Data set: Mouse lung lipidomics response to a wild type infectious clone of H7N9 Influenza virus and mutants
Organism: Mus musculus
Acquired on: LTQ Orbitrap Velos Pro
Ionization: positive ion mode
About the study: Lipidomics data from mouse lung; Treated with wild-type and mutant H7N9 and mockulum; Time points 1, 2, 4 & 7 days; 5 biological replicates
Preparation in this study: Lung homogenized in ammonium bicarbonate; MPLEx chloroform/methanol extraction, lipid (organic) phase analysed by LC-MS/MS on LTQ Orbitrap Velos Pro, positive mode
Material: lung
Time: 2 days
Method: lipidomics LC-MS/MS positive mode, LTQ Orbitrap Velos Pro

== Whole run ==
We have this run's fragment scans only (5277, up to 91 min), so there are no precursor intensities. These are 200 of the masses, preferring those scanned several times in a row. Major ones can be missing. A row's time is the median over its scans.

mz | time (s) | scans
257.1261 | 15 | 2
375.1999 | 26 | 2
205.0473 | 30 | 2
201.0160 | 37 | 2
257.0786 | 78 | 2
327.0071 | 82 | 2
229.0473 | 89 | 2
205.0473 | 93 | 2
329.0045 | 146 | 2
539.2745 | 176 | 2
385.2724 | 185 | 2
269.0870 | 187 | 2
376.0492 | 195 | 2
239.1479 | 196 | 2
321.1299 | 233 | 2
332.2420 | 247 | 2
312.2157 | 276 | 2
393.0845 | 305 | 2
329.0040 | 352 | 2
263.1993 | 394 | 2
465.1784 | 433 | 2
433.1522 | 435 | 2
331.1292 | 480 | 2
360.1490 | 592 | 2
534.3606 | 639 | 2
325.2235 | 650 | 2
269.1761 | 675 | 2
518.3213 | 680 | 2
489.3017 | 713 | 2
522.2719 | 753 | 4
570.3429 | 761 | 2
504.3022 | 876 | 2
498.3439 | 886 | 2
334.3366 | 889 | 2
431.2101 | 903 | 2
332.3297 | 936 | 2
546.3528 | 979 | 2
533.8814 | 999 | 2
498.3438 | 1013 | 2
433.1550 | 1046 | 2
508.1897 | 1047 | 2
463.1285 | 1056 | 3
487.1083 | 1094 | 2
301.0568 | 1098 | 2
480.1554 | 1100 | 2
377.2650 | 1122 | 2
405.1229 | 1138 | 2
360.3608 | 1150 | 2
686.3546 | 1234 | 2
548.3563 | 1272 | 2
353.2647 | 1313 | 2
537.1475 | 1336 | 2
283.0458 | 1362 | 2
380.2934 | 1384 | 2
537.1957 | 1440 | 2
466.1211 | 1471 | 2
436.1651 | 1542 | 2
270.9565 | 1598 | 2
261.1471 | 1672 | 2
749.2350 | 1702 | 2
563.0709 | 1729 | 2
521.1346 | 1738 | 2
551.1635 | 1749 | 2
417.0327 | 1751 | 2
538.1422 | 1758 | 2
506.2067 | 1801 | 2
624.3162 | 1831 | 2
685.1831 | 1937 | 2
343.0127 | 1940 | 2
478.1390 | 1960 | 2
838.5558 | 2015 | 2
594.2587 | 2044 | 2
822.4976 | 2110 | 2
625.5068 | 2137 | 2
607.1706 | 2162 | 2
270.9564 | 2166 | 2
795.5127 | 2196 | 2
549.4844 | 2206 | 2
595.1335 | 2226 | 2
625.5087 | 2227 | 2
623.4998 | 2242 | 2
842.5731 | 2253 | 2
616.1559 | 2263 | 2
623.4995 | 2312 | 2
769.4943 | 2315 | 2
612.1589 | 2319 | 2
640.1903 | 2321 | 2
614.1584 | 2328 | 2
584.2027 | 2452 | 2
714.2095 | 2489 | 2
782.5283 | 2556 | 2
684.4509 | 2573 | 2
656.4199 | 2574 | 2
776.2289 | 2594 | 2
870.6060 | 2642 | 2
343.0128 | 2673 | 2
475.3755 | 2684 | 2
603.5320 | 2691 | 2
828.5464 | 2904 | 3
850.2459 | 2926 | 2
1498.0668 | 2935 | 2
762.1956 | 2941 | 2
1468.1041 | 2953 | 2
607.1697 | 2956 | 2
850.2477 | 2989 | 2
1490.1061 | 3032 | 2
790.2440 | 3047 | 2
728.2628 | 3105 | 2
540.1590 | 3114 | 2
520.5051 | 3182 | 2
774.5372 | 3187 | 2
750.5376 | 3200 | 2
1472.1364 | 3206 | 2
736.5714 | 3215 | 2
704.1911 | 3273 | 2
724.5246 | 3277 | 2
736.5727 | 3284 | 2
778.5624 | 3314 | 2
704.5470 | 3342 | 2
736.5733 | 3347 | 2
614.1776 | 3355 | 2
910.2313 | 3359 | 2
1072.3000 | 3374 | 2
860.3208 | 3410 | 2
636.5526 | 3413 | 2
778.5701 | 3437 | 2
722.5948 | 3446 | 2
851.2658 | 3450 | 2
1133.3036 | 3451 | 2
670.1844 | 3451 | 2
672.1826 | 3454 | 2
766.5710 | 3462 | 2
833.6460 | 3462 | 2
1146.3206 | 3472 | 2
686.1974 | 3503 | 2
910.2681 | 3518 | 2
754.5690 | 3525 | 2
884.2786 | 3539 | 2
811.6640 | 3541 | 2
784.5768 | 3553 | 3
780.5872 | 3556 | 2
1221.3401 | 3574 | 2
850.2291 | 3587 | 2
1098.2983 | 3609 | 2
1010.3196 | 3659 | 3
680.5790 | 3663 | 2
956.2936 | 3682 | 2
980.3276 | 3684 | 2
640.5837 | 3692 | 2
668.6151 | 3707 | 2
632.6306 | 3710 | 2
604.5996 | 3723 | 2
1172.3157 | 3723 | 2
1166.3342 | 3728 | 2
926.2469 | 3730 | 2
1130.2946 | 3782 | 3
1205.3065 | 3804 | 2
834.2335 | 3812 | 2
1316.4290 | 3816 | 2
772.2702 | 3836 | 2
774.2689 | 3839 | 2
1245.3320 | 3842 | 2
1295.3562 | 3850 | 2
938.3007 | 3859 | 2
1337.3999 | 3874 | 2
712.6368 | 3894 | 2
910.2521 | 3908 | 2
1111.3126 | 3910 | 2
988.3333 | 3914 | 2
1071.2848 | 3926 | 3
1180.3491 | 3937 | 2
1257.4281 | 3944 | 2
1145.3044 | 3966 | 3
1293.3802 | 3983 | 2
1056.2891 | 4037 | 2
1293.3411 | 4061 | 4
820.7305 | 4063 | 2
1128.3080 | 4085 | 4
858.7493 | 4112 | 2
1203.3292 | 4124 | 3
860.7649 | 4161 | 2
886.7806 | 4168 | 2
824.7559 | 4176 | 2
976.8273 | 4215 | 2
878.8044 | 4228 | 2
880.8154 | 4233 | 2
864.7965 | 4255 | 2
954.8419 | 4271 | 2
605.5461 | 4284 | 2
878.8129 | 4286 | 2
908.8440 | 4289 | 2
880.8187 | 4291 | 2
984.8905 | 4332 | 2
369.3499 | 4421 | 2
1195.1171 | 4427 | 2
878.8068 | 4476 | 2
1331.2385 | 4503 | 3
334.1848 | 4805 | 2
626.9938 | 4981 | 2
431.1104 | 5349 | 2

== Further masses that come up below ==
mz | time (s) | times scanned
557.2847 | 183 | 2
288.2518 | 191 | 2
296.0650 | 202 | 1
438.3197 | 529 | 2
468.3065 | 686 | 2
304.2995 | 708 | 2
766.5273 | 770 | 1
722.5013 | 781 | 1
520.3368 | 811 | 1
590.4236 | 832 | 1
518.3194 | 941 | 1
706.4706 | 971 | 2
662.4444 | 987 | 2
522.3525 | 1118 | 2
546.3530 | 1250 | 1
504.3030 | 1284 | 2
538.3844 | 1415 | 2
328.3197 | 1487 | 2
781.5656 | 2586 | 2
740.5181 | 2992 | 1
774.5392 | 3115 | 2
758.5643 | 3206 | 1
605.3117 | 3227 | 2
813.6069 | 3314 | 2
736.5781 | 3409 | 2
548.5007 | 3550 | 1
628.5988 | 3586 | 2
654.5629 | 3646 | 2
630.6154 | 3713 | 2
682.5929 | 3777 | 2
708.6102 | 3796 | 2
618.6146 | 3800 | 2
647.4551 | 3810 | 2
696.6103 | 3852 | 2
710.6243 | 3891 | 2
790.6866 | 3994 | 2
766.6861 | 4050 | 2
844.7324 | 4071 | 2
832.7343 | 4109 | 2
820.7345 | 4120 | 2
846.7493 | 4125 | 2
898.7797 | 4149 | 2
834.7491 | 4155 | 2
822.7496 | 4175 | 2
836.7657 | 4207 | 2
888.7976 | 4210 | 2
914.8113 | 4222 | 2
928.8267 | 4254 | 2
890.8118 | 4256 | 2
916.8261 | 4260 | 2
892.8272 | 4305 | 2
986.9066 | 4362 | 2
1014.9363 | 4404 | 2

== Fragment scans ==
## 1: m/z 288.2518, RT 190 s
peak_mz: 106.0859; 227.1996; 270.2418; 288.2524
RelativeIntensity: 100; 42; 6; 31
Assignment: Likely Lauryl diethanolamide, CCCCCCCCCCCC(=O)N(CCO)CCO or a close isomer (C16H33NO3, [M+H]+). Likely class: Fatty Acyls.
Assigned peaks:
- 288.2524: precursor
- 270.2418: C16H32NO2+ (loss of H2O)
- 227.1996: C14H27O2+ (loss of C2H7NO)
- 106.0859: C4H12NO2+
Chance of each structure for C16H33NO3 [M+H]+:
- Lauryl diethanolamide, CCCCCCCCCCCC(=O)N(CCO)CCO: 0.43
- something else: 0.57

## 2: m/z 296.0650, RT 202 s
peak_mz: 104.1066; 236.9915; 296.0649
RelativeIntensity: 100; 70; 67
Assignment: [M+K]+ of C8H20NO6P; best candidate, uncertain: Glycero-3-phosphocholine, C[N+](C)(C)CCOP(=O)([O-])OCC(O)CO. This scan alone may not settle the call.
Assigned peaks:
- 296.0649: precursor
- 236.9915: C5H11KO6P+ (loss of C3H9N)
- 104.1066: C5H14NO+
Chance of each structure for C8H20NO6P [M+K]+:
- Glycero-3-phosphocholine, C[N+](C)(C)CCOP(=O)([O-])OCC(O)CO: 0.63
- something else: 0.37

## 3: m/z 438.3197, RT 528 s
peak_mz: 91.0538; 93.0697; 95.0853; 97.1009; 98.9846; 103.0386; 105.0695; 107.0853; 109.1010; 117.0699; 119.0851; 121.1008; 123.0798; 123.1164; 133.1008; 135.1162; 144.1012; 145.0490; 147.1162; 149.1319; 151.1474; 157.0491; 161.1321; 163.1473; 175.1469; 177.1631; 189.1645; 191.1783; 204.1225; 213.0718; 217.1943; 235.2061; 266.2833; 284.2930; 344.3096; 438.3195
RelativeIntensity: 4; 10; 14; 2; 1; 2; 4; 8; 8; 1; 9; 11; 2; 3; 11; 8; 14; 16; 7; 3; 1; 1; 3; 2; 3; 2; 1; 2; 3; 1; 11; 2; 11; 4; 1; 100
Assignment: Tentatively the lipid CAR 18:3;O (C25H43NO5, [M+H]+).
Assigned peaks:
- 438.3195: precursor
- 284.2930: C18H38NO+
- 266.2833: C18H36N+
- 235.2061: C16H27O+
- 217.1943: C16H25+
- 204.1225: C9H18NO4+
- 191.1783: C14H23+
- 177.1631: C13H21+
- 175.1469: C13H19+
- 163.1473: C12H19+
- 161.1321: C12H17+
- 157.0491: C7H9O4+
- 151.1474: C11H19+
- 149.1319: C11H17+
- 147.1162: C11H15+
- 145.0490: C6H9O4+
- 144.1012: C7H14NO2+
- 135.1162: C10H15+
- 133.1008: C10H13+
- 123.1164: C9H15+
- 123.0798: C8H11O+
- 121.1008: C9H13+
- 119.0851: C9H11+
- 117.0699: C9H9+
- 109.1010: C8H13+
- 107.0853: C8H11+
- 105.0695: C8H9+
- 103.0386: C4H7O3+
- 97.1009: C7H13+
- 95.0853: C7H11+
- 93.0697: C7H9+
- 91.0538: C7H7+

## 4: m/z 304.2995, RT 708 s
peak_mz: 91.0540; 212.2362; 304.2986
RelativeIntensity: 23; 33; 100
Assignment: [M]+ of C21H38N: Benzododecinium, CCCCCCCCCCCC[N+](C)(C)Cc1ccccc1, or an isomer much like it. Likely class: Benzene and substituted derivatives.
Assigned peaks:
- 304.2986: precursor
- 212.2362: C14H30N+ (loss of C7H8)
- 91.0540: C7H7+
Chance of each structure for C21H38N [M]+:
- Benzododecinium, CCCCCCCCCCCC[N+](C)(C)Cc1ccccc1: 0.49
- something else: 0.51

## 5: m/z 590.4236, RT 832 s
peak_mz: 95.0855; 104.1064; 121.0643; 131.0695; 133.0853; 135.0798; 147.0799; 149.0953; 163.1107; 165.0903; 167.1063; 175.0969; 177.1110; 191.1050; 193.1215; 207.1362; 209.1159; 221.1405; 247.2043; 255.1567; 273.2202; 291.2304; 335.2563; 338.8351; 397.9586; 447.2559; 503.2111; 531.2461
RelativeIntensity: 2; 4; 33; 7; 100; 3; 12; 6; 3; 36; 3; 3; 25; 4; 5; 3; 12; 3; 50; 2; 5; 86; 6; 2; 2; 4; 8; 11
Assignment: Tentatively CCCCCCCCCc1ccc(OCCOCCOCCOCCOCCOCCOCCOCCO)cc1 or a related isomer (C31H56O9, [M+NH4]+). Likely class: Phenol ethers.
Assigned peaks:
- 291.2304: C19H31O2+
- 273.2202: C19H29O+
- 247.2043: C17H27O+
- 209.1159: C12H17O3+
- 193.1215: C12H17O2+
- 191.1050: C12H15O2+
- 165.0903: C10H13O2+
- 149.0953: C10H13O+
- 147.0799: C10H11O+
- 131.0695: C6H11O3+
- 121.0643: C8H9O+
Chance of each structure for C31H56O9 [M+NH4]+:
- CCCCCCCCCc1ccc(OCCOCCOCCOCCOCCOCCOCCOCCO)cc1: 0.25
- CCCCCCC(C)(C)c1ccc(OCCOCCOCCOCCOCCOCCOCCOCCO)cc1: 0.08
- CCCCC(CCCC)c1ccc(OCCOCCOCCOCCOCCOCCOCCOCCO)cc1: 0.04
- CCC(C)CCC(CC)c1ccc(OCCOCCOCCOCCOCCOCCOCCOCCO)cc1: 0.04
- something else: 0.59

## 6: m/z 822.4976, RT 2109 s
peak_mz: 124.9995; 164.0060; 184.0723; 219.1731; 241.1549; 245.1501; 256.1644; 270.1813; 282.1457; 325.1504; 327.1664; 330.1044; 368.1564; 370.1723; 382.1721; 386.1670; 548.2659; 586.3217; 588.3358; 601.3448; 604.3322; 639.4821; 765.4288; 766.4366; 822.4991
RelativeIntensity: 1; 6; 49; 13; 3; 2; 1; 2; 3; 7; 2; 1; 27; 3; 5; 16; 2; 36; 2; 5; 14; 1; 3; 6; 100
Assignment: [M+H]+ of PC 40:12, C48H72NO8P (rule-based lipid annotation).
Assigned peaks:
- 822.4991: precursor
- 604.3322: C37H49O5P+•
- 601.3448: C38H50O4P+
- 586.3217: C37H47O4P+•
- 282.1457: C11H25NO5P+
- 241.1549: C10H26O4P+
- 219.1731: C15H23O+
- 184.0723: C5H15NO4P+

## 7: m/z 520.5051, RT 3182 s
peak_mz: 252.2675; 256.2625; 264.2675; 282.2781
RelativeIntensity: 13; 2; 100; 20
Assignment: Cer 18:1;O2/16:0, C34H67NO3, [M+H-H2O]+; ceramide by its class-specific fragments.
Assigned peaks:
- 282.2781: C18H36NO+
- 264.2675: C18H34N+
- 252.2675: C17H34N+

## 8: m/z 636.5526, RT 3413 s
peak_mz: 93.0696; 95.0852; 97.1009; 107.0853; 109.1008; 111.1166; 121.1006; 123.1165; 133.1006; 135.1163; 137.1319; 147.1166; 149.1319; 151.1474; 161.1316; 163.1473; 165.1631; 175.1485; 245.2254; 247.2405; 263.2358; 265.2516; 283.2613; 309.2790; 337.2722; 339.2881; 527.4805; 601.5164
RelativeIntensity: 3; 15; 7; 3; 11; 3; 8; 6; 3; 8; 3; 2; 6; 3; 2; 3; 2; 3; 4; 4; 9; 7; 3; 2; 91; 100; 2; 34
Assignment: [M+NH4]+ of DG 18:1_18:2, C39H70O5 (rule-based lipid annotation).
Assigned peaks:
- 601.5164: C39H69O4+ (loss of H2O + NH3)
- 339.2881: C21H39O3+
- 337.2722: C21H37O3+
- 265.2516: C18H33O+
- 263.2358: C18H31O+
- 245.2254: C18H29+
- 149.1319: C11H17+
- 135.1163: C10H15+
- 123.1165: C9H15+
- 121.1006: C9H13+
- 109.1008: C8H13+
- 97.1009: C7H13+
- 95.0852: C7H11+

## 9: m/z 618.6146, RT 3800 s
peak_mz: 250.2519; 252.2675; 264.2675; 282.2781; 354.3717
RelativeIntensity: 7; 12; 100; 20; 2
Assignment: Fragments are those of a ceramide. Mass fits Cer 18:1;O2/23:0, C41H81NO3, as [M+H-H2O]+.
Assigned peaks:
- 282.2781: C18H36NO+
- 264.2675: C18H34N+
- 252.2675: C17H34N+
- 250.2519: C17H32N+

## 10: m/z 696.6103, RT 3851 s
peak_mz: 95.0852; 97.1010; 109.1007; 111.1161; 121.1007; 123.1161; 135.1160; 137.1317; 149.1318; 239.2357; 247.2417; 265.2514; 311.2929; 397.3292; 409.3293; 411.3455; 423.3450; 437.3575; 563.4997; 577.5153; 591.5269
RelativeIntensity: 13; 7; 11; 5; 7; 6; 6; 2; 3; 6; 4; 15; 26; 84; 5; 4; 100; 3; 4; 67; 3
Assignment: [M+NH4]+ of TG 39:1, C42H78O6 (rule-based lipid annotation).
Assigned peaks:
- 577.5153: C37H69O4+
- 563.4997: C36H67O4+
- 423.3450: C26H47O4+
- 409.3293: C25H45O4+
- 397.3292: C24H45O4+
- 311.2929: C20H39O2+
- 265.2514: C18H33O+
- 247.2417: C18H31+
- 239.2357: C16H31O+
- 135.1160: C10H15+
- 123.1161: C9H15+
- 121.1007: C9H13+
- 111.1161: C8H15+
- 109.1007: C8H13+
- 97.1010: C7H13+
- 95.0852: C7H11+

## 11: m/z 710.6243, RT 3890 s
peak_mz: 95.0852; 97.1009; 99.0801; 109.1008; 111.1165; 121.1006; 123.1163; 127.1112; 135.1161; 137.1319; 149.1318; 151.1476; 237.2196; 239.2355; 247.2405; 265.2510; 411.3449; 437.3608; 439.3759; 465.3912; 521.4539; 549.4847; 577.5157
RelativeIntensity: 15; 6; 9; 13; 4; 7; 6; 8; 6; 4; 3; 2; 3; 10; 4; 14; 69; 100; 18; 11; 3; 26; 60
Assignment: triacylglycerol; TG 40:1; C43H80O6; [M+NH4]+.
Assigned peaks:
- 577.5157: C37H69O4+
- 549.4847: C35H65O4+
- 465.3912: C29H53O4+
- 439.3759: C27H51O4+
- 437.3608: C27H49O4+
- 411.3449: C25H47O4+
- 265.2510: C18H33O+
- 247.2405: C18H31+
- 239.2355: C16H31O+
- 137.1319: C10H17+
- 135.1161: C10H15+
- 127.1112: C8H15O+
- 123.1163: C9H15+
- 121.1006: C9H13+
- 109.1008: C8H13+
- 99.0801: C6H11O+
- 97.1009: C7H13+
- 95.0852: C7H11+

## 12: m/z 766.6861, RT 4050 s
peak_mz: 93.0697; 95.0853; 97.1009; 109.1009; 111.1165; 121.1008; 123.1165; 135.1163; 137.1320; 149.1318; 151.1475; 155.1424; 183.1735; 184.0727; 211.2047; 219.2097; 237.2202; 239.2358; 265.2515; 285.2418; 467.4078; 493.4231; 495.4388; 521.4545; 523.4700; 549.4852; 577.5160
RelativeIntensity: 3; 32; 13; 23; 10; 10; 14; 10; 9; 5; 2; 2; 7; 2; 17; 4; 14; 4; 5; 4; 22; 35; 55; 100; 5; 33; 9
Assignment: Lipid: TG 44:1 (C47H88O6, [M+NH4]+).
Assigned peaks:
- 577.5160: C37H69O4+
- 549.4852: C35H65O4+
- 523.4700: C33H63O4+
- 521.4545: C33H61O4+
- 495.4388: C31H59O4+
- 493.4231: C31H57O4+
- 467.4078: C29H55O4+
- 265.2515: C18H33O+
- 237.2202: C16H29O+
- 219.2097: C16H27+
- 211.2047: C14H27O+
- 183.1735: C12H23O+
- 149.1318: C11H17+
- 137.1320: C10H17+
- 135.1163: C10H15+
- 123.1165: C9H15+
- 121.1008: C9H13+
- 111.1165: C8H15+
- 109.1009: C8H13+
- 97.1009: C7H13+
- 95.0853: C7H11+

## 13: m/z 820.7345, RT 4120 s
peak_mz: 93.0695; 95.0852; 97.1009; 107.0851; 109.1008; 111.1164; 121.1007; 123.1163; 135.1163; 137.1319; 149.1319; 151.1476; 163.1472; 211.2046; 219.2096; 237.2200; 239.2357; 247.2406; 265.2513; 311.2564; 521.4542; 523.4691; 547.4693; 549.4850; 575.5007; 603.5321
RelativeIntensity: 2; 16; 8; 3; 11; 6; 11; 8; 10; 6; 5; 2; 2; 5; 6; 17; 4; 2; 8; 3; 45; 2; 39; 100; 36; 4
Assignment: Level 3: TG 48:2 | C51H94O6 | [M+NH4]+.
Assigned peaks:
- 575.5007: C37H67O4+
- 549.4850: C35H65O4+
- 547.4693: C35H63O4+
- 521.4542: C33H61O4+
- 265.2513: C18H33O+
- 237.2200: C16H29O+
- 219.2096: C16H27+
- 211.2046: C14H27O+
- 149.1319: C11H17+
- 137.1319: C10H17+
- 135.1163: C10H15+
- 123.1163: C9H15+
- 121.1007: C9H13+
- 111.1164: C8H15+
- 109.1008: C8H13+
- 97.1009: C7H13+
- 95.0852: C7H11+

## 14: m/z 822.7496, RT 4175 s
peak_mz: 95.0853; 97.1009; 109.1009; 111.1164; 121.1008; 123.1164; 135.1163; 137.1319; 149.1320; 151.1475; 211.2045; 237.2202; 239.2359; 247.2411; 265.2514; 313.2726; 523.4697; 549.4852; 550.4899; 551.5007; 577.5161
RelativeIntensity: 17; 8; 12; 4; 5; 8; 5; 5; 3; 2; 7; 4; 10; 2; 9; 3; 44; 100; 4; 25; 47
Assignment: [M+NH4]+ of TG 48:1, C51H96O6 (rule-based lipid annotation).
Assigned peaks:
- 577.5161: C37H69O4+
- 551.5007: C35H67O4+
- 549.4852: C35H65O4+
- 523.4697: C33H63O4+
- 265.2514: C18H33O+
- 239.2359: C16H31O+
- 237.2202: C16H29O+
- 211.2045: C14H27O+
- 137.1319: C10H17+
- 135.1163: C10H15+
- 123.1164: C9H15+
- 121.1008: C9H13+
- 111.1164: C8H15+
- 109.1009: C8H13+
- 97.1009: C7H13+
- 95.0853: C7H11+

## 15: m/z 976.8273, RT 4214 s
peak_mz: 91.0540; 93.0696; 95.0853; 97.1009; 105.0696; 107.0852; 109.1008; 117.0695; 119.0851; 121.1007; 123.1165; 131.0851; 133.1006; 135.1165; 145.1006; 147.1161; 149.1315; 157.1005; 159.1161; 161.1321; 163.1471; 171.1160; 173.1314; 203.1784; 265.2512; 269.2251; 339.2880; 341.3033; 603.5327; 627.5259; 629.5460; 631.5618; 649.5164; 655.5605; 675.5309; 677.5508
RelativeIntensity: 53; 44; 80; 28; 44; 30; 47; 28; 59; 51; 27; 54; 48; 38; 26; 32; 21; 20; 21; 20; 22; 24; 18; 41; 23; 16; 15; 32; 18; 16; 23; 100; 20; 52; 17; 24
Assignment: Level 3: TG 60:8 | C63H106O6 | [M+NH4]+.
Assigned peaks:
- 677.5508: C45H73O4+
- 675.5309: C45H71O4+
- 655.5605: C43H75O4+
- 649.5164: C43H69O4+
- 631.5618: C41H75O4+
- 629.5460: C41H73O4+
- 603.5327: C39H71O4+
- 341.3033: C21H41O3+
- 339.2880: C21H39O3+
- 269.2251: C20H29+
- 265.2512: C18H33O+
- 203.1784: C15H23+
- 173.1314: C13H17+
- 171.1160: C13H15+
- 163.1471: C12H19+
- 161.1321: C12H17+
- 159.1161: C12H15+
- 157.1005: C12H13+
- 149.1315: C11H17+
- 147.1161: C11H15+
- 145.1006: C11H13+
- 135.1165: C10H15+
- 133.1006: C10H13+
- 131.0851: C10H11+
- 123.1165: C9H15+
- 121.1007: C9H13+
- 119.0851: C9H11+
- 117.0695: C9H9+
- 109.1008: C8H13+
- 107.0852: C8H11+
- 105.0696: C8H9+
- 97.1009: C7H13+
- 95.0853: C7H11+
- 93.0696: C7H9+
- 91.0540: C7H7+

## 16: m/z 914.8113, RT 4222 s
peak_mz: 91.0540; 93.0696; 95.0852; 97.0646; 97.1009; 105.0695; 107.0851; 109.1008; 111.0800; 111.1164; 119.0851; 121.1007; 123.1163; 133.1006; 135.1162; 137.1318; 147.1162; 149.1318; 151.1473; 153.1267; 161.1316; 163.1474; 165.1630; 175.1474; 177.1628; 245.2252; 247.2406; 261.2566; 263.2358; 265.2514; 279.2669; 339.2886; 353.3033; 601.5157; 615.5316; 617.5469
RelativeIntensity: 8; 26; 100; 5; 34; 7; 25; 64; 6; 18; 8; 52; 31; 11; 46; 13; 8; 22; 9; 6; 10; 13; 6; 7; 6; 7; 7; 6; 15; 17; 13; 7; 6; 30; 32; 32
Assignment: triacylglycerol; TG 55:4; C58H104O6; [M+NH4]+.
Assigned peaks:
- 617.5469: C40H73O4+
- 615.5316: C40H71O4+
- 601.5157: C39H69O4+
- 353.3033: C22H41O3+
- 339.2886: C21H39O3+
- 279.2669: C19H35O+
- 265.2514: C18H33O+
- 263.2358: C18H31O+
- 261.2566: C19H33+
- 247.2406: C18H31+
- 245.2252: C18H29+
- 177.1628: C13H21+
- 175.1474: C13H19+
- 165.1630: C12H21+
- 163.1474: C12H19+
- 161.1316: C12H17+
- 153.1267: C10H17O+
- 151.1473: C11H19+
- 149.1318: C11H17+
- 147.1162: C11H15+
- 137.1318: C10H17+
- 135.1162: C10H15+
- 133.1006: C10H13+
- 123.1163: C9H15+
- 121.1007: C9H13+
- 119.0851: C9H11+
- 111.1164: C8H15+
- 111.0800: C7H11O+
- 109.1008: C8H13+
- 107.0851: C8H11+
- 105.0695: C8H9+
- 97.1009: C7H13+
- 97.0646: C6H9O+
- 95.0852: C7H11+
- 93.0696: C7H9+
- 91.0540: C7H7+

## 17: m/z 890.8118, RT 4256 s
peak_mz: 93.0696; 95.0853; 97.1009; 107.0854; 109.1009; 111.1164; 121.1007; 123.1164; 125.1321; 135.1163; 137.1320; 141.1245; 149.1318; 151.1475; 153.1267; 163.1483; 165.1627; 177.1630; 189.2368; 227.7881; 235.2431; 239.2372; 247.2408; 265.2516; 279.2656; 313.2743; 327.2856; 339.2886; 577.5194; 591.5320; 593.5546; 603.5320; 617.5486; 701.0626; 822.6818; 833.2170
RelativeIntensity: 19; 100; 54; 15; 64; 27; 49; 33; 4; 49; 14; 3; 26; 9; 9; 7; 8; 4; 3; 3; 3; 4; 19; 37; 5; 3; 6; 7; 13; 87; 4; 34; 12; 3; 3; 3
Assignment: Lipid: TG 53:2 (C56H104O6, [M+NH4]+).
Assigned peaks:
- 617.5486: C40H73O4+
- 603.5320: C39H71O4+
- 591.5320: C38H71O4+
- 577.5194: C37H69O4+
- 339.2886: C21H39O3+
- 279.2656: C19H35O+
- 265.2516: C18H33O+
- 247.2408: C18H31+
- 239.2372: C16H31O+
- 177.1630: C13H21+
- 165.1627: C12H21+
- 163.1483: C12H19+
- 153.1267: C10H17O+
- 151.1475: C11H19+
- 149.1318: C11H17+
- 137.1320: C10H17+
- 135.1163: C10H15+
- 123.1164: C9H15+
- 121.1007: C9H13+
- 111.1164: C8H15+
- 109.1009: C8H13+
- 107.0854: C8H11+
- 97.1009: C7H13+
- 95.0853: C7H11+
- 93.0696: C7H9+

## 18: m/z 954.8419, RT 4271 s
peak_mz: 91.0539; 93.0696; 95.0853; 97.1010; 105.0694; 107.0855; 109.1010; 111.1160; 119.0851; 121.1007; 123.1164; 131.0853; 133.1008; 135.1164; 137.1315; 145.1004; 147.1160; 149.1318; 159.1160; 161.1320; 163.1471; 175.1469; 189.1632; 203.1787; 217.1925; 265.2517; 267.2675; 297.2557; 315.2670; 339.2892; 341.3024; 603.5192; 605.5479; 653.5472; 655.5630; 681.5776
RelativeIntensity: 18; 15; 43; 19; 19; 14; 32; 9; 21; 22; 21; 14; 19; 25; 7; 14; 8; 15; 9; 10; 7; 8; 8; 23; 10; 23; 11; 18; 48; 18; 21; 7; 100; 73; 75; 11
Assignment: triacylglycerol; TG 58:5; C61H108O6; [M+NH4]+.
Assigned peaks:
- 681.5776: C45H77O4+
- 655.5630: C43H75O4+
- 653.5472: C43H73O4+
- 605.5479: C39H73O4+
- 341.3024: C21H41O3+
- 339.2892: C21H39O3+
- 315.2670: C22H35O+
- 297.2557: C22H33+
- 267.2675: C18H35O+
- 265.2517: C18H33O+
- 203.1787: C15H23+
- 189.1632: C14H21+
- 175.1469: C13H19+
- 163.1471: C12H19+
- 161.1320: C12H17+
- 159.1160: C12H15+
- 149.1318: C11H17+
- 147.1160: C11H15+
- 145.1004: C11H13+
- 137.1315: C10H17+
- 135.1164: C10H15+
- 133.1008: C10H13+
- 131.0853: C10H11+
- 123.1164: C9H15+
- 121.1007: C9H13+
- 119.0851: C9H11+
- 111.1160: C8H15+
- 109.1010: C8H13+
- 107.0855: C8H11+
- 105.0694: C8H9+
- 97.1010: C7H13+
- 95.0853: C7H11+
- 93.0696: C7H9+
- 91.0539: C7H7+

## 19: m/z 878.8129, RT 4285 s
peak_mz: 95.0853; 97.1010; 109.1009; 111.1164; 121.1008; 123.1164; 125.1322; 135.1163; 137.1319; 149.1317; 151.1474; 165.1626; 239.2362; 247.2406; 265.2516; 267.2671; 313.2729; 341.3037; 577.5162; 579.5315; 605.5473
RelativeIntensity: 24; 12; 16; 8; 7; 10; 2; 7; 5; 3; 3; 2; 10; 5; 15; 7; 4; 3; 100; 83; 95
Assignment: [M+NH4]+ of TG 52:1, C55H104O6 (rule-based lipid annotation).
Assigned peaks:
- 605.5473: C39H73O4+
- 579.5315: C37H71O4+
- 577.5162: C37H69O4+
- 313.2729: C19H37O3+
- 267.2671: C18H35O+
- 265.2516: C18H33O+
- 247.2406: C18H31+
- 239.2362: C16H31O+
- 137.1319: C10H17+
- 135.1163: C10H15+
- 123.1164: C9H15+
- 121.1008: C9H13+
- 111.1164: C8H15+
- 109.1009: C8H13+
- 97.1010: C7H13+
- 95.0853: C7H11+

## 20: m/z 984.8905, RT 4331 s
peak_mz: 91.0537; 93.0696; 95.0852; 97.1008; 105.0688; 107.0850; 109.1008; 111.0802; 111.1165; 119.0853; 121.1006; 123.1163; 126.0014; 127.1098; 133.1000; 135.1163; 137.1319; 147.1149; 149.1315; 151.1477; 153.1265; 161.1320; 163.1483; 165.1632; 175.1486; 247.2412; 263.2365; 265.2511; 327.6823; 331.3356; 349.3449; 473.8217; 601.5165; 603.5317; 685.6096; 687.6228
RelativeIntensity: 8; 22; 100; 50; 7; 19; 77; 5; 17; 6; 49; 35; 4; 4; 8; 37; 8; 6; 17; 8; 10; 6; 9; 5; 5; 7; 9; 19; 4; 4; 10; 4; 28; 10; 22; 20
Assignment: triacylglycerol; TG 60:4; C63H114O6; [M+NH4]+.
Assigned peaks:
- 687.6228: C45H83O4+
- 685.6096: C45H81O4+
- 603.5317: C39H71O4+
- 601.5165: C39H69O4+
- 349.3449: C24H45O+
- 331.3356: C24H43+
- 265.2511: C18H33O+
- 263.2365: C18H31O+
- 247.2412: C18H31+
- 165.1632: C12H21+
- 163.1483: C12H19+
- 161.1320: C12H17+
- 153.1265: C10H17O+
- 151.1477: C11H19+
- 149.1315: C11H17+
- 137.1319: C10H17+
- 135.1163: C10H15+
- 133.1000: C10H13+
- 123.1163: C9H15+
- 121.1006: C9H13+
- 119.0853: C9H11+
- 111.1165: C8H15+
- 111.0802: C7H11O+
- 109.1008: C8H13+
- 107.0850: C8H11+
- 105.0688: C8H9+
- 97.1008: C7H13+
- 95.0852: C7H11+
- 93.0696: C7H9+
- 91.0537: C7H7+

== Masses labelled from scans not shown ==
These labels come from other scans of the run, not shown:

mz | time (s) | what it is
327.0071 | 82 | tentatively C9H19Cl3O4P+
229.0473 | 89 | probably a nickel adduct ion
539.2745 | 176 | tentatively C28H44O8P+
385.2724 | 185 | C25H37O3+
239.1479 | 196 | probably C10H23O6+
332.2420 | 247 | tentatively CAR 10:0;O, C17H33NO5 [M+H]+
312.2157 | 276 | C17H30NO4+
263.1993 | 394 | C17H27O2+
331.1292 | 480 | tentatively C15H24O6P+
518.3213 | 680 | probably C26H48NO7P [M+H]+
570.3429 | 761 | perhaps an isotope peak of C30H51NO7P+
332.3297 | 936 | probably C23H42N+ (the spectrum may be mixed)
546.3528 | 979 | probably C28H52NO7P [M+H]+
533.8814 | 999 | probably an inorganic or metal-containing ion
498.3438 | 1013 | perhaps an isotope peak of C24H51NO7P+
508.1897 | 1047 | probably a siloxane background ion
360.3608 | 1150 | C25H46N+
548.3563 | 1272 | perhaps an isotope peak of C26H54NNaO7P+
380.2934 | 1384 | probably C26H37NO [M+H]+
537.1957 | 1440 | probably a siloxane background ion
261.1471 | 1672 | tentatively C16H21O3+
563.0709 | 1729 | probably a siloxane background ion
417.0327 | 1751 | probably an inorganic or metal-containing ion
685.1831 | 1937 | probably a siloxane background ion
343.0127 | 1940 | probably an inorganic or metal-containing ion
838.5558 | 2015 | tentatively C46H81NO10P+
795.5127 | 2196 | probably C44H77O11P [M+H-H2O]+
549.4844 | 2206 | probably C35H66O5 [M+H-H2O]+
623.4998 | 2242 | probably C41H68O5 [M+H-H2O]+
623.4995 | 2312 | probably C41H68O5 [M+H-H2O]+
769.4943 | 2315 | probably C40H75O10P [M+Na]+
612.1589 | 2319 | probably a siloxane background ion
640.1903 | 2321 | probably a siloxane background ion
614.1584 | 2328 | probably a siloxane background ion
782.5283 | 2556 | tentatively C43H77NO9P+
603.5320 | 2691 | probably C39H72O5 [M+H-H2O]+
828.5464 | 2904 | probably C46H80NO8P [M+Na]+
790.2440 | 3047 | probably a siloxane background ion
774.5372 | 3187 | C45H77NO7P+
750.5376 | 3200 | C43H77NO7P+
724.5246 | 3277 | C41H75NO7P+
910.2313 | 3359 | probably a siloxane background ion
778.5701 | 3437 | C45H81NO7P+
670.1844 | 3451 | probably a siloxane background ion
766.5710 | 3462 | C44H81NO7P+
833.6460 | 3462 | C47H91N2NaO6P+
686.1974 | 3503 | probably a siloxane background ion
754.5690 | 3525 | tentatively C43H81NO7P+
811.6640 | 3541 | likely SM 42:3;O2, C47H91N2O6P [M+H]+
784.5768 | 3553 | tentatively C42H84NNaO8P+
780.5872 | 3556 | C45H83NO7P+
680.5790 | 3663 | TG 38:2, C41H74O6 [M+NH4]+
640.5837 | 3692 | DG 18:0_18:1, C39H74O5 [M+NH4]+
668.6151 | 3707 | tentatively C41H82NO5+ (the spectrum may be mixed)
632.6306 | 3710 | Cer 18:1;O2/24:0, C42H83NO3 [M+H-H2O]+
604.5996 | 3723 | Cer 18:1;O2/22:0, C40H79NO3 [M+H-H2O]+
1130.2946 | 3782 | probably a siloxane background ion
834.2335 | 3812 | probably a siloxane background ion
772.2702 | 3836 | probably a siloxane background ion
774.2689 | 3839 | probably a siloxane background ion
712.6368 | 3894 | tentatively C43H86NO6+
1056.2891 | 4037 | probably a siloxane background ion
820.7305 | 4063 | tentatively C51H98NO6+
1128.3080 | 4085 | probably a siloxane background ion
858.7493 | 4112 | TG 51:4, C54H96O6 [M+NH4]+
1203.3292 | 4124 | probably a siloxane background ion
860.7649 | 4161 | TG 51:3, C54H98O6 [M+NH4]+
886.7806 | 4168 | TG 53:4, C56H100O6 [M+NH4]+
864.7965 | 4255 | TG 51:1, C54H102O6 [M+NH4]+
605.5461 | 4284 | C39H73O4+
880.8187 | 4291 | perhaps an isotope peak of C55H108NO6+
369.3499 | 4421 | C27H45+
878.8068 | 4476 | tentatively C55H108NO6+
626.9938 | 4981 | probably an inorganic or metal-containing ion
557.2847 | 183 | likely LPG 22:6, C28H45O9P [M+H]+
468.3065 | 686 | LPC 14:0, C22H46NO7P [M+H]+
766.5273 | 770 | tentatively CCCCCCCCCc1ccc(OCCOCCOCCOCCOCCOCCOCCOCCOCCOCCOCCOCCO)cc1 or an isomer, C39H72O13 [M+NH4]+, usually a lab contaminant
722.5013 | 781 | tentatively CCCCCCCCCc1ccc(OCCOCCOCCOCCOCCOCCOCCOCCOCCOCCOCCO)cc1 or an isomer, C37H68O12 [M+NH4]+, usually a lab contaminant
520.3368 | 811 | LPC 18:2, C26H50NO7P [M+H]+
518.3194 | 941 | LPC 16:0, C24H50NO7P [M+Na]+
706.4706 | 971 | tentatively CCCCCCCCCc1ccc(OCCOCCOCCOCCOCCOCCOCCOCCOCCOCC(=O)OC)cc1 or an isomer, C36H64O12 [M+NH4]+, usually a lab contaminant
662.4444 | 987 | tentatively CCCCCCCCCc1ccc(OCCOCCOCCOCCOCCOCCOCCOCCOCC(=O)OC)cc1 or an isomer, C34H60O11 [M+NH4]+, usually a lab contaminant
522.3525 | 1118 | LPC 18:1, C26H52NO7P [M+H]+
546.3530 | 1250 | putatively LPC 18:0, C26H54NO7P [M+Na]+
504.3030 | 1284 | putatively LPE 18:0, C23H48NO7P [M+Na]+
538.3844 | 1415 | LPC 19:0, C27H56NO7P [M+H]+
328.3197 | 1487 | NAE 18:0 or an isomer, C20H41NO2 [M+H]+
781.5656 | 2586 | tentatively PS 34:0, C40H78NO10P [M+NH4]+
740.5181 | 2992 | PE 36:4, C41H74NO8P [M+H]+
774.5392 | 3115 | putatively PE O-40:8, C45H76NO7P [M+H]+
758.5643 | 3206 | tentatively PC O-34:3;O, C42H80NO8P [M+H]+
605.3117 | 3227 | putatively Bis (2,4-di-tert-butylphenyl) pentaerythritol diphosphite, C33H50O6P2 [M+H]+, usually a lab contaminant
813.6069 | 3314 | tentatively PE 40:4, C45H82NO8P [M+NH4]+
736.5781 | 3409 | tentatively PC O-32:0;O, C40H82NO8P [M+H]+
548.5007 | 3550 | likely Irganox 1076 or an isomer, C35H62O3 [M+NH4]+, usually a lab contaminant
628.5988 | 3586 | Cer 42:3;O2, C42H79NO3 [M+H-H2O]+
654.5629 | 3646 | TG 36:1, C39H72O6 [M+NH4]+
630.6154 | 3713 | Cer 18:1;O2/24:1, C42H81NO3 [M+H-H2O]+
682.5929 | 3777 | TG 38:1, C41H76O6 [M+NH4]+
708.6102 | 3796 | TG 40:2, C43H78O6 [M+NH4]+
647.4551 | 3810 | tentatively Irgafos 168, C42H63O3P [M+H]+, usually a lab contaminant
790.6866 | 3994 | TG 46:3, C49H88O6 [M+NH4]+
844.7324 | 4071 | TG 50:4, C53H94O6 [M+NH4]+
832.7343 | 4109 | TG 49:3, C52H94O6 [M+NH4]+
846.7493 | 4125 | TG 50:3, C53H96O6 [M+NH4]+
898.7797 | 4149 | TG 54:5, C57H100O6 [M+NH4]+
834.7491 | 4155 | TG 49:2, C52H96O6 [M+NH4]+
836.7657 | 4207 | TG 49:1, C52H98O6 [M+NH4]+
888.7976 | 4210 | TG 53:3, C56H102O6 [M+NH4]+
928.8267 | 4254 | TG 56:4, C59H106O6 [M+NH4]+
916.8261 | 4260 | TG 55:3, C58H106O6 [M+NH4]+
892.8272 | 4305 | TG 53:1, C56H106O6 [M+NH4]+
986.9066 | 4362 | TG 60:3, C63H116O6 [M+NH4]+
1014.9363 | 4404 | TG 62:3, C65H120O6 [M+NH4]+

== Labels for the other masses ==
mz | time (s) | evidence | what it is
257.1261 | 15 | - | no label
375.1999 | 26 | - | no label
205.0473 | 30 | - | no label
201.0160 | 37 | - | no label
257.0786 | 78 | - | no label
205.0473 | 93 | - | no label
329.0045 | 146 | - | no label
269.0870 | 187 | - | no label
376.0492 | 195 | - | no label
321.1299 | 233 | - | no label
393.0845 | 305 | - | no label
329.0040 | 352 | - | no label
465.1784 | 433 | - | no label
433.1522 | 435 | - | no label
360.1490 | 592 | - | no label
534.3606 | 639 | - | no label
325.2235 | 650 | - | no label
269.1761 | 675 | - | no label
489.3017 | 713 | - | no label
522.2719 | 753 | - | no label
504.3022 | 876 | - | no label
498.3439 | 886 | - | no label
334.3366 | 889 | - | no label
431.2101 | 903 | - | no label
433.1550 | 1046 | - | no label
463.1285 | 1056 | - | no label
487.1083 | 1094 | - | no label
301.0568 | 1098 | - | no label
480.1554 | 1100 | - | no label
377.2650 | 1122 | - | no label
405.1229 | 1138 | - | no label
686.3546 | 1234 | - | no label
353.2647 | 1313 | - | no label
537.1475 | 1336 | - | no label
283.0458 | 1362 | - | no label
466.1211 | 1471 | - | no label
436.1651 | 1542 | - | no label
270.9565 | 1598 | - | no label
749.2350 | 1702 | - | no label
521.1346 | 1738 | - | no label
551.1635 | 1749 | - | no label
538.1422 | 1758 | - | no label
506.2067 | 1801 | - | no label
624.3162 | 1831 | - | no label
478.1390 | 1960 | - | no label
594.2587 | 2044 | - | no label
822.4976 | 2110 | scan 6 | PC 40:12, C48H72NO8P [M+H]+
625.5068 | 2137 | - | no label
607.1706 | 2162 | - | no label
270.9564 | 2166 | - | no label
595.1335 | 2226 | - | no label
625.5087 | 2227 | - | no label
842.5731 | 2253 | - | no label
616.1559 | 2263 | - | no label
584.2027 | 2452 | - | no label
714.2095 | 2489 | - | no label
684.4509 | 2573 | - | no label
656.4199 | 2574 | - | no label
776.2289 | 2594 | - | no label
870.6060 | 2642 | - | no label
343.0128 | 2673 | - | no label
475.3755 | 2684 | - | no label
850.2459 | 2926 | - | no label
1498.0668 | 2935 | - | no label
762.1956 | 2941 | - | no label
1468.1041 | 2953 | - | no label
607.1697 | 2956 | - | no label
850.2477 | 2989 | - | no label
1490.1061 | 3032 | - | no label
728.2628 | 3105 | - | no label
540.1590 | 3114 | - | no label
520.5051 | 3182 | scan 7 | Cer 18:1;O2/16:0, C34H67NO3 [M+H-H2O]+
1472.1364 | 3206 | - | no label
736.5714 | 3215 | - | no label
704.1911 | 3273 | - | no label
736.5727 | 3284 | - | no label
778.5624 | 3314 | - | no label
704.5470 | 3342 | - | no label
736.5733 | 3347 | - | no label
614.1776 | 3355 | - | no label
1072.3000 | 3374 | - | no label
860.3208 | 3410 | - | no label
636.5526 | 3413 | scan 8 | DG 18:1_18:2, C39H70O5 [M+NH4]+
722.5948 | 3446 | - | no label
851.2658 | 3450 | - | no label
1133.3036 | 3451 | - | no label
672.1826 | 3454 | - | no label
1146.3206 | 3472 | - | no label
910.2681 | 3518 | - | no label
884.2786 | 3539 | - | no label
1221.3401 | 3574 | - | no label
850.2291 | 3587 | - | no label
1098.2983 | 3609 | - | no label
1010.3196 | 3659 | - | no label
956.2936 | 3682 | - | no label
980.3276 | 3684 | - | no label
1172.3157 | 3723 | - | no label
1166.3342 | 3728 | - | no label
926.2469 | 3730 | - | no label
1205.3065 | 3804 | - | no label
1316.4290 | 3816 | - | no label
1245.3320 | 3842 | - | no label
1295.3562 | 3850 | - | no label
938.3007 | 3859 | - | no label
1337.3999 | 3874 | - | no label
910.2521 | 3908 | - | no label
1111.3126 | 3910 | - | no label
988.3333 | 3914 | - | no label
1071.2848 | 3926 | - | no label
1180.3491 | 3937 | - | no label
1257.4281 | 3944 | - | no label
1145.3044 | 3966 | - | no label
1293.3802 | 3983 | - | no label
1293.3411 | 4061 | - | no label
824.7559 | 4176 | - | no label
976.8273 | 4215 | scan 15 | TG 60:8, C63H106O6 [M+NH4]+
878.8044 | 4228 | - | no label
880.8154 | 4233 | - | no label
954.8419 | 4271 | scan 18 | TG 58:5, C61H108O6 [M+NH4]+
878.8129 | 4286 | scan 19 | TG 52:1, C55H104O6 [M+NH4]+
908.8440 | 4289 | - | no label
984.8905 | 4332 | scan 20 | TG 60:4, C63H114O6 [M+NH4]+
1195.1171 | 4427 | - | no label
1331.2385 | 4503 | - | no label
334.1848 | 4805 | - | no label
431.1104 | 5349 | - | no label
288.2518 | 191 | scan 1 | likely Lauryl diethanolamide or an isomer, C16H33NO3 [M+H]+, usually a lab contaminant
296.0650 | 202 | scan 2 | tentatively Glycero-3-phosphocholine, C8H20NO6P [M+K]+
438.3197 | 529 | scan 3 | tentatively CAR 18:3;O, C25H43NO5 [M+H]+
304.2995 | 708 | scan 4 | Benzododecinium or an isomer, C21H38N [M]+, usually a lab contaminant
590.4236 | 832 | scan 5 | tentatively CCCCCCCCCc1ccc(OCCOCCOCCOCCOCCOCCOCCOCCO)cc1 or an isomer, C31H56O9 [M+NH4]+, usually a lab contaminant
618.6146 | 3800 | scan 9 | Cer 18:1;O2/23:0, C41H81NO3 [M+H-H2O]+
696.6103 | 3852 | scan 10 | TG 39:1, C42H78O6 [M+NH4]+
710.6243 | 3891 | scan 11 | TG 40:1, C43H80O6 [M+NH4]+
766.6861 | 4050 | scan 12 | TG 44:1, C47H88O6 [M+NH4]+
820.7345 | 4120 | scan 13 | TG 48:2, C51H94O6 [M+NH4]+
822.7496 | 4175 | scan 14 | TG 48:1, C51H96O6 [M+NH4]+
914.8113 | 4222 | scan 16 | TG 55:4, C58H104O6 [M+NH4]+
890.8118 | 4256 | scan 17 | TG 53:2, C56H104O6 [M+NH4]+

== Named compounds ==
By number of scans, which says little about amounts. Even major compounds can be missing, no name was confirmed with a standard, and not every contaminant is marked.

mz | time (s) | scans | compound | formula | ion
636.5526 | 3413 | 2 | DG 18:1_18:2 | C39H70O5 | [M+NH4]+
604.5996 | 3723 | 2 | Cer 18:1;O2/22:0 | C40H79NO3 | [M+H-H2O]+
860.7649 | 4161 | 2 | TG 51:3 | C54H98O6 | [M+NH4]+
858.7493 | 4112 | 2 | TG 51:4 | C54H96O6 | [M+NH4]+
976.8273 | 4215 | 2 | TG 60:8 | C63H106O6 | [M+NH4]+
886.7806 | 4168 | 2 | TG 53:4 | C56H100O6 | [M+NH4]+
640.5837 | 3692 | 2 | DG 18:0_18:1 | C39H74O5 | [M+NH4]+
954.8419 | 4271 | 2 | TG 58:5 | C61H108O6 | [M+NH4]+
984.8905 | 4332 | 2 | TG 60:4 | C63H114O6 | [M+NH4]+
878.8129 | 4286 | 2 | TG 52:1 | C55H104O6 | [M+NH4]+
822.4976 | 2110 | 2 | PC 40:12 | C48H72NO8P | [M+H]+
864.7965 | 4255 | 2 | TG 51:1 | C54H102O6 | [M+NH4]+
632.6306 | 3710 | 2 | Cer 18:1;O2/24:0 | C42H83NO3 | [M+H-H2O]+
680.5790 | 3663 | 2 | TG 38:2 | C41H74O6 | [M+NH4]+
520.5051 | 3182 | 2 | Cer 18:1;O2/16:0 | C34H67NO3 | [M+H-H2O]+
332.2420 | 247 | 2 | tentatively CAR 10:0;O | C17H33NO5 | [M+H]+
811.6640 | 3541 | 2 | likely SM 42:3;O2 | C47H91N2O6P | [M+H]+
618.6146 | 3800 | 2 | Cer 18:1;O2/23:0 | C41H81NO3 | [M+H-H2O]+
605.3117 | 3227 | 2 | putatively Bis (2,4-di-tert-butylphenyl) pentaerythritol diphosphite, usually a lab contaminant | C33H50O6P2 | [M+H]+
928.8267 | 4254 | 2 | TG 56:4 | C59H106O6 | [M+NH4]+
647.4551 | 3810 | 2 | tentatively Irgafos 168, usually a lab contaminant | C42H63O3P | [M+H]+
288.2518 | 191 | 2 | likely Lauryl diethanolamide or an isomer, usually a lab contaminant | C16H33NO3 | [M+H]+
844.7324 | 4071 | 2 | TG 50:4 | C53H94O6 | [M+NH4]+
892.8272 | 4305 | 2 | TG 53:1 | C56H106O6 | [M+NH4]+
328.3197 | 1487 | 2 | NAE 18:0 or an isomer | C20H41NO2 | [M+H]+
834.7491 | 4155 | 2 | TG 49:2 | C52H96O6 | [M+NH4]+
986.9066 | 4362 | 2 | TG 60:3 | C63H116O6 | [M+NH4]+
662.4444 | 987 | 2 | tentatively CCCCCCCCCc1ccc(OCCOCCOCCOCCOCCOCCOCCOCCOCC(=O)OC)cc1 or an isomer, usually a lab contaminant | C34H60O11 | [M+NH4]+
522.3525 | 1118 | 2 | LPC 18:1 | C26H52NO7P | [M+H]+
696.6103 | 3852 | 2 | TG 39:1 | C42H78O6 | [M+NH4]+
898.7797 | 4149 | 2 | TG 54:5 | C57H100O6 | [M+NH4]+
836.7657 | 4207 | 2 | TG 49:1 | C52H98O6 | [M+NH4]+
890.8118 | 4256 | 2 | TG 53:2 | C56H104O6 | [M+NH4]+
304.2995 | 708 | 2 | Benzododecinium or an isomer, usually a lab contaminant | C21H38N | [M]+
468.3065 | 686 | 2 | LPC 14:0 | C22H46NO7P | [M+H]+
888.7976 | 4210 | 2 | TG 53:3 | C56H102O6 | [M+NH4]+
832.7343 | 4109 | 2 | TG 49:3 | C52H94O6 | [M+NH4]+
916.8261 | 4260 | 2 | TG 55:3 | C58H106O6 | [M+NH4]+
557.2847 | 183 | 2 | likely LPG 22:6 | C28H45O9P | [M+H]+
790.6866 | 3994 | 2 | TG 46:3 | C49H88O6 | [M+NH4]+
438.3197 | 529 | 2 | tentatively CAR 18:3;O | C25H43NO5 | [M+H]+
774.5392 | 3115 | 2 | putatively PE O-40:8 | C45H76NO7P | [M+H]+
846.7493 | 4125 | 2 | TG 50:3 | C53H96O6 | [M+NH4]+
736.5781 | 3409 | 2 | tentatively PC O-32:0;O | C40H82NO8P | [M+H]+
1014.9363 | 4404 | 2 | TG 62:3 | C65H120O6 | [M+NH4]+
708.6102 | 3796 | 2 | TG 40:2 | C43H78O6 | [M+NH4]+
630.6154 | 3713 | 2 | Cer 18:1;O2/24:1 | C42H81NO3 | [M+H-H2O]+
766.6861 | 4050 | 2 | TG 44:1 | C47H88O6 | [M+NH4]+
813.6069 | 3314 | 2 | tentatively PE 40:4 | C45H82NO8P | [M+NH4]+
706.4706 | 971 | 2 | tentatively CCCCCCCCCc1ccc(OCCOCCOCCOCCOCCOCCOCCOCCOCCOCC(=O)OC)cc1 or an isomer, usually a lab contaminant | C36H64O12 | [M+NH4]+
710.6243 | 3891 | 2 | TG 40:1 | C43H80O6 | [M+NH4]+
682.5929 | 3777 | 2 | TG 38:1 | C41H76O6 | [M+NH4]+
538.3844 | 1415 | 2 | LPC 19:0 | C27H56NO7P | [M+H]+
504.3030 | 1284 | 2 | putatively LPE 18:0 | C23H48NO7P | [M+Na]+
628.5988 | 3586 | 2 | Cer 42:3;O2 | C42H79NO3 | [M+H-H2O]+
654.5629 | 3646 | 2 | TG 36:1 | C39H72O6 | [M+NH4]+
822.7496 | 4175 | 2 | TG 48:1 | C51H96O6 | [M+NH4]+
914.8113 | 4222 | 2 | TG 55:4 | C58H104O6 | [M+NH4]+
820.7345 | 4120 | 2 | TG 48:2 | C51H94O6 | [M+NH4]+
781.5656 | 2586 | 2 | tentatively PS 34:0 | C40H78NO10P | [M+NH4]+
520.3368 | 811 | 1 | LPC 18:2 | C26H50NO7P | [M+H]+
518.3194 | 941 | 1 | LPC 16:0 | C24H50NO7P | [M+Na]+
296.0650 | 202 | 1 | tentatively Glycero-3-phosphocholine | C8H20NO6P | [M+K]+
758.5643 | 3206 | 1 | tentatively PC O-34:3;O | C42H80NO8P | [M+H]+
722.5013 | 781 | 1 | tentatively CCCCCCCCCc1ccc(OCCOCCOCCOCCOCCOCCOCCOCCOCCOCCOCCO)cc1 or an isomer, usually a lab contaminant | C37H68O12 | [M+NH4]+
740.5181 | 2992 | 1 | PE 36:4 | C41H74NO8P | [M+H]+
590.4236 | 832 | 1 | tentatively CCCCCCCCCc1ccc(OCCOCCOCCOCCOCCOCCOCCOCCO)cc1 or an isomer, usually a lab contaminant | C31H56O9 | [M+NH4]+
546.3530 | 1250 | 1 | putatively LPC 18:0 | C26H54NO7P | [M+Na]+
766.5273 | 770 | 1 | tentatively CCCCCCCCCc1ccc(OCCOCCOCCOCCOCCOCCOCCOCCOCCOCCOCCOCCO)cc1 or an isomer, usually a lab contaminant | C39H72O13 | [M+NH4]+
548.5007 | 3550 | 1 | likely Irganox 1076 or an isomer, usually a lab contaminant | C35H62O3 | [M+NH4]+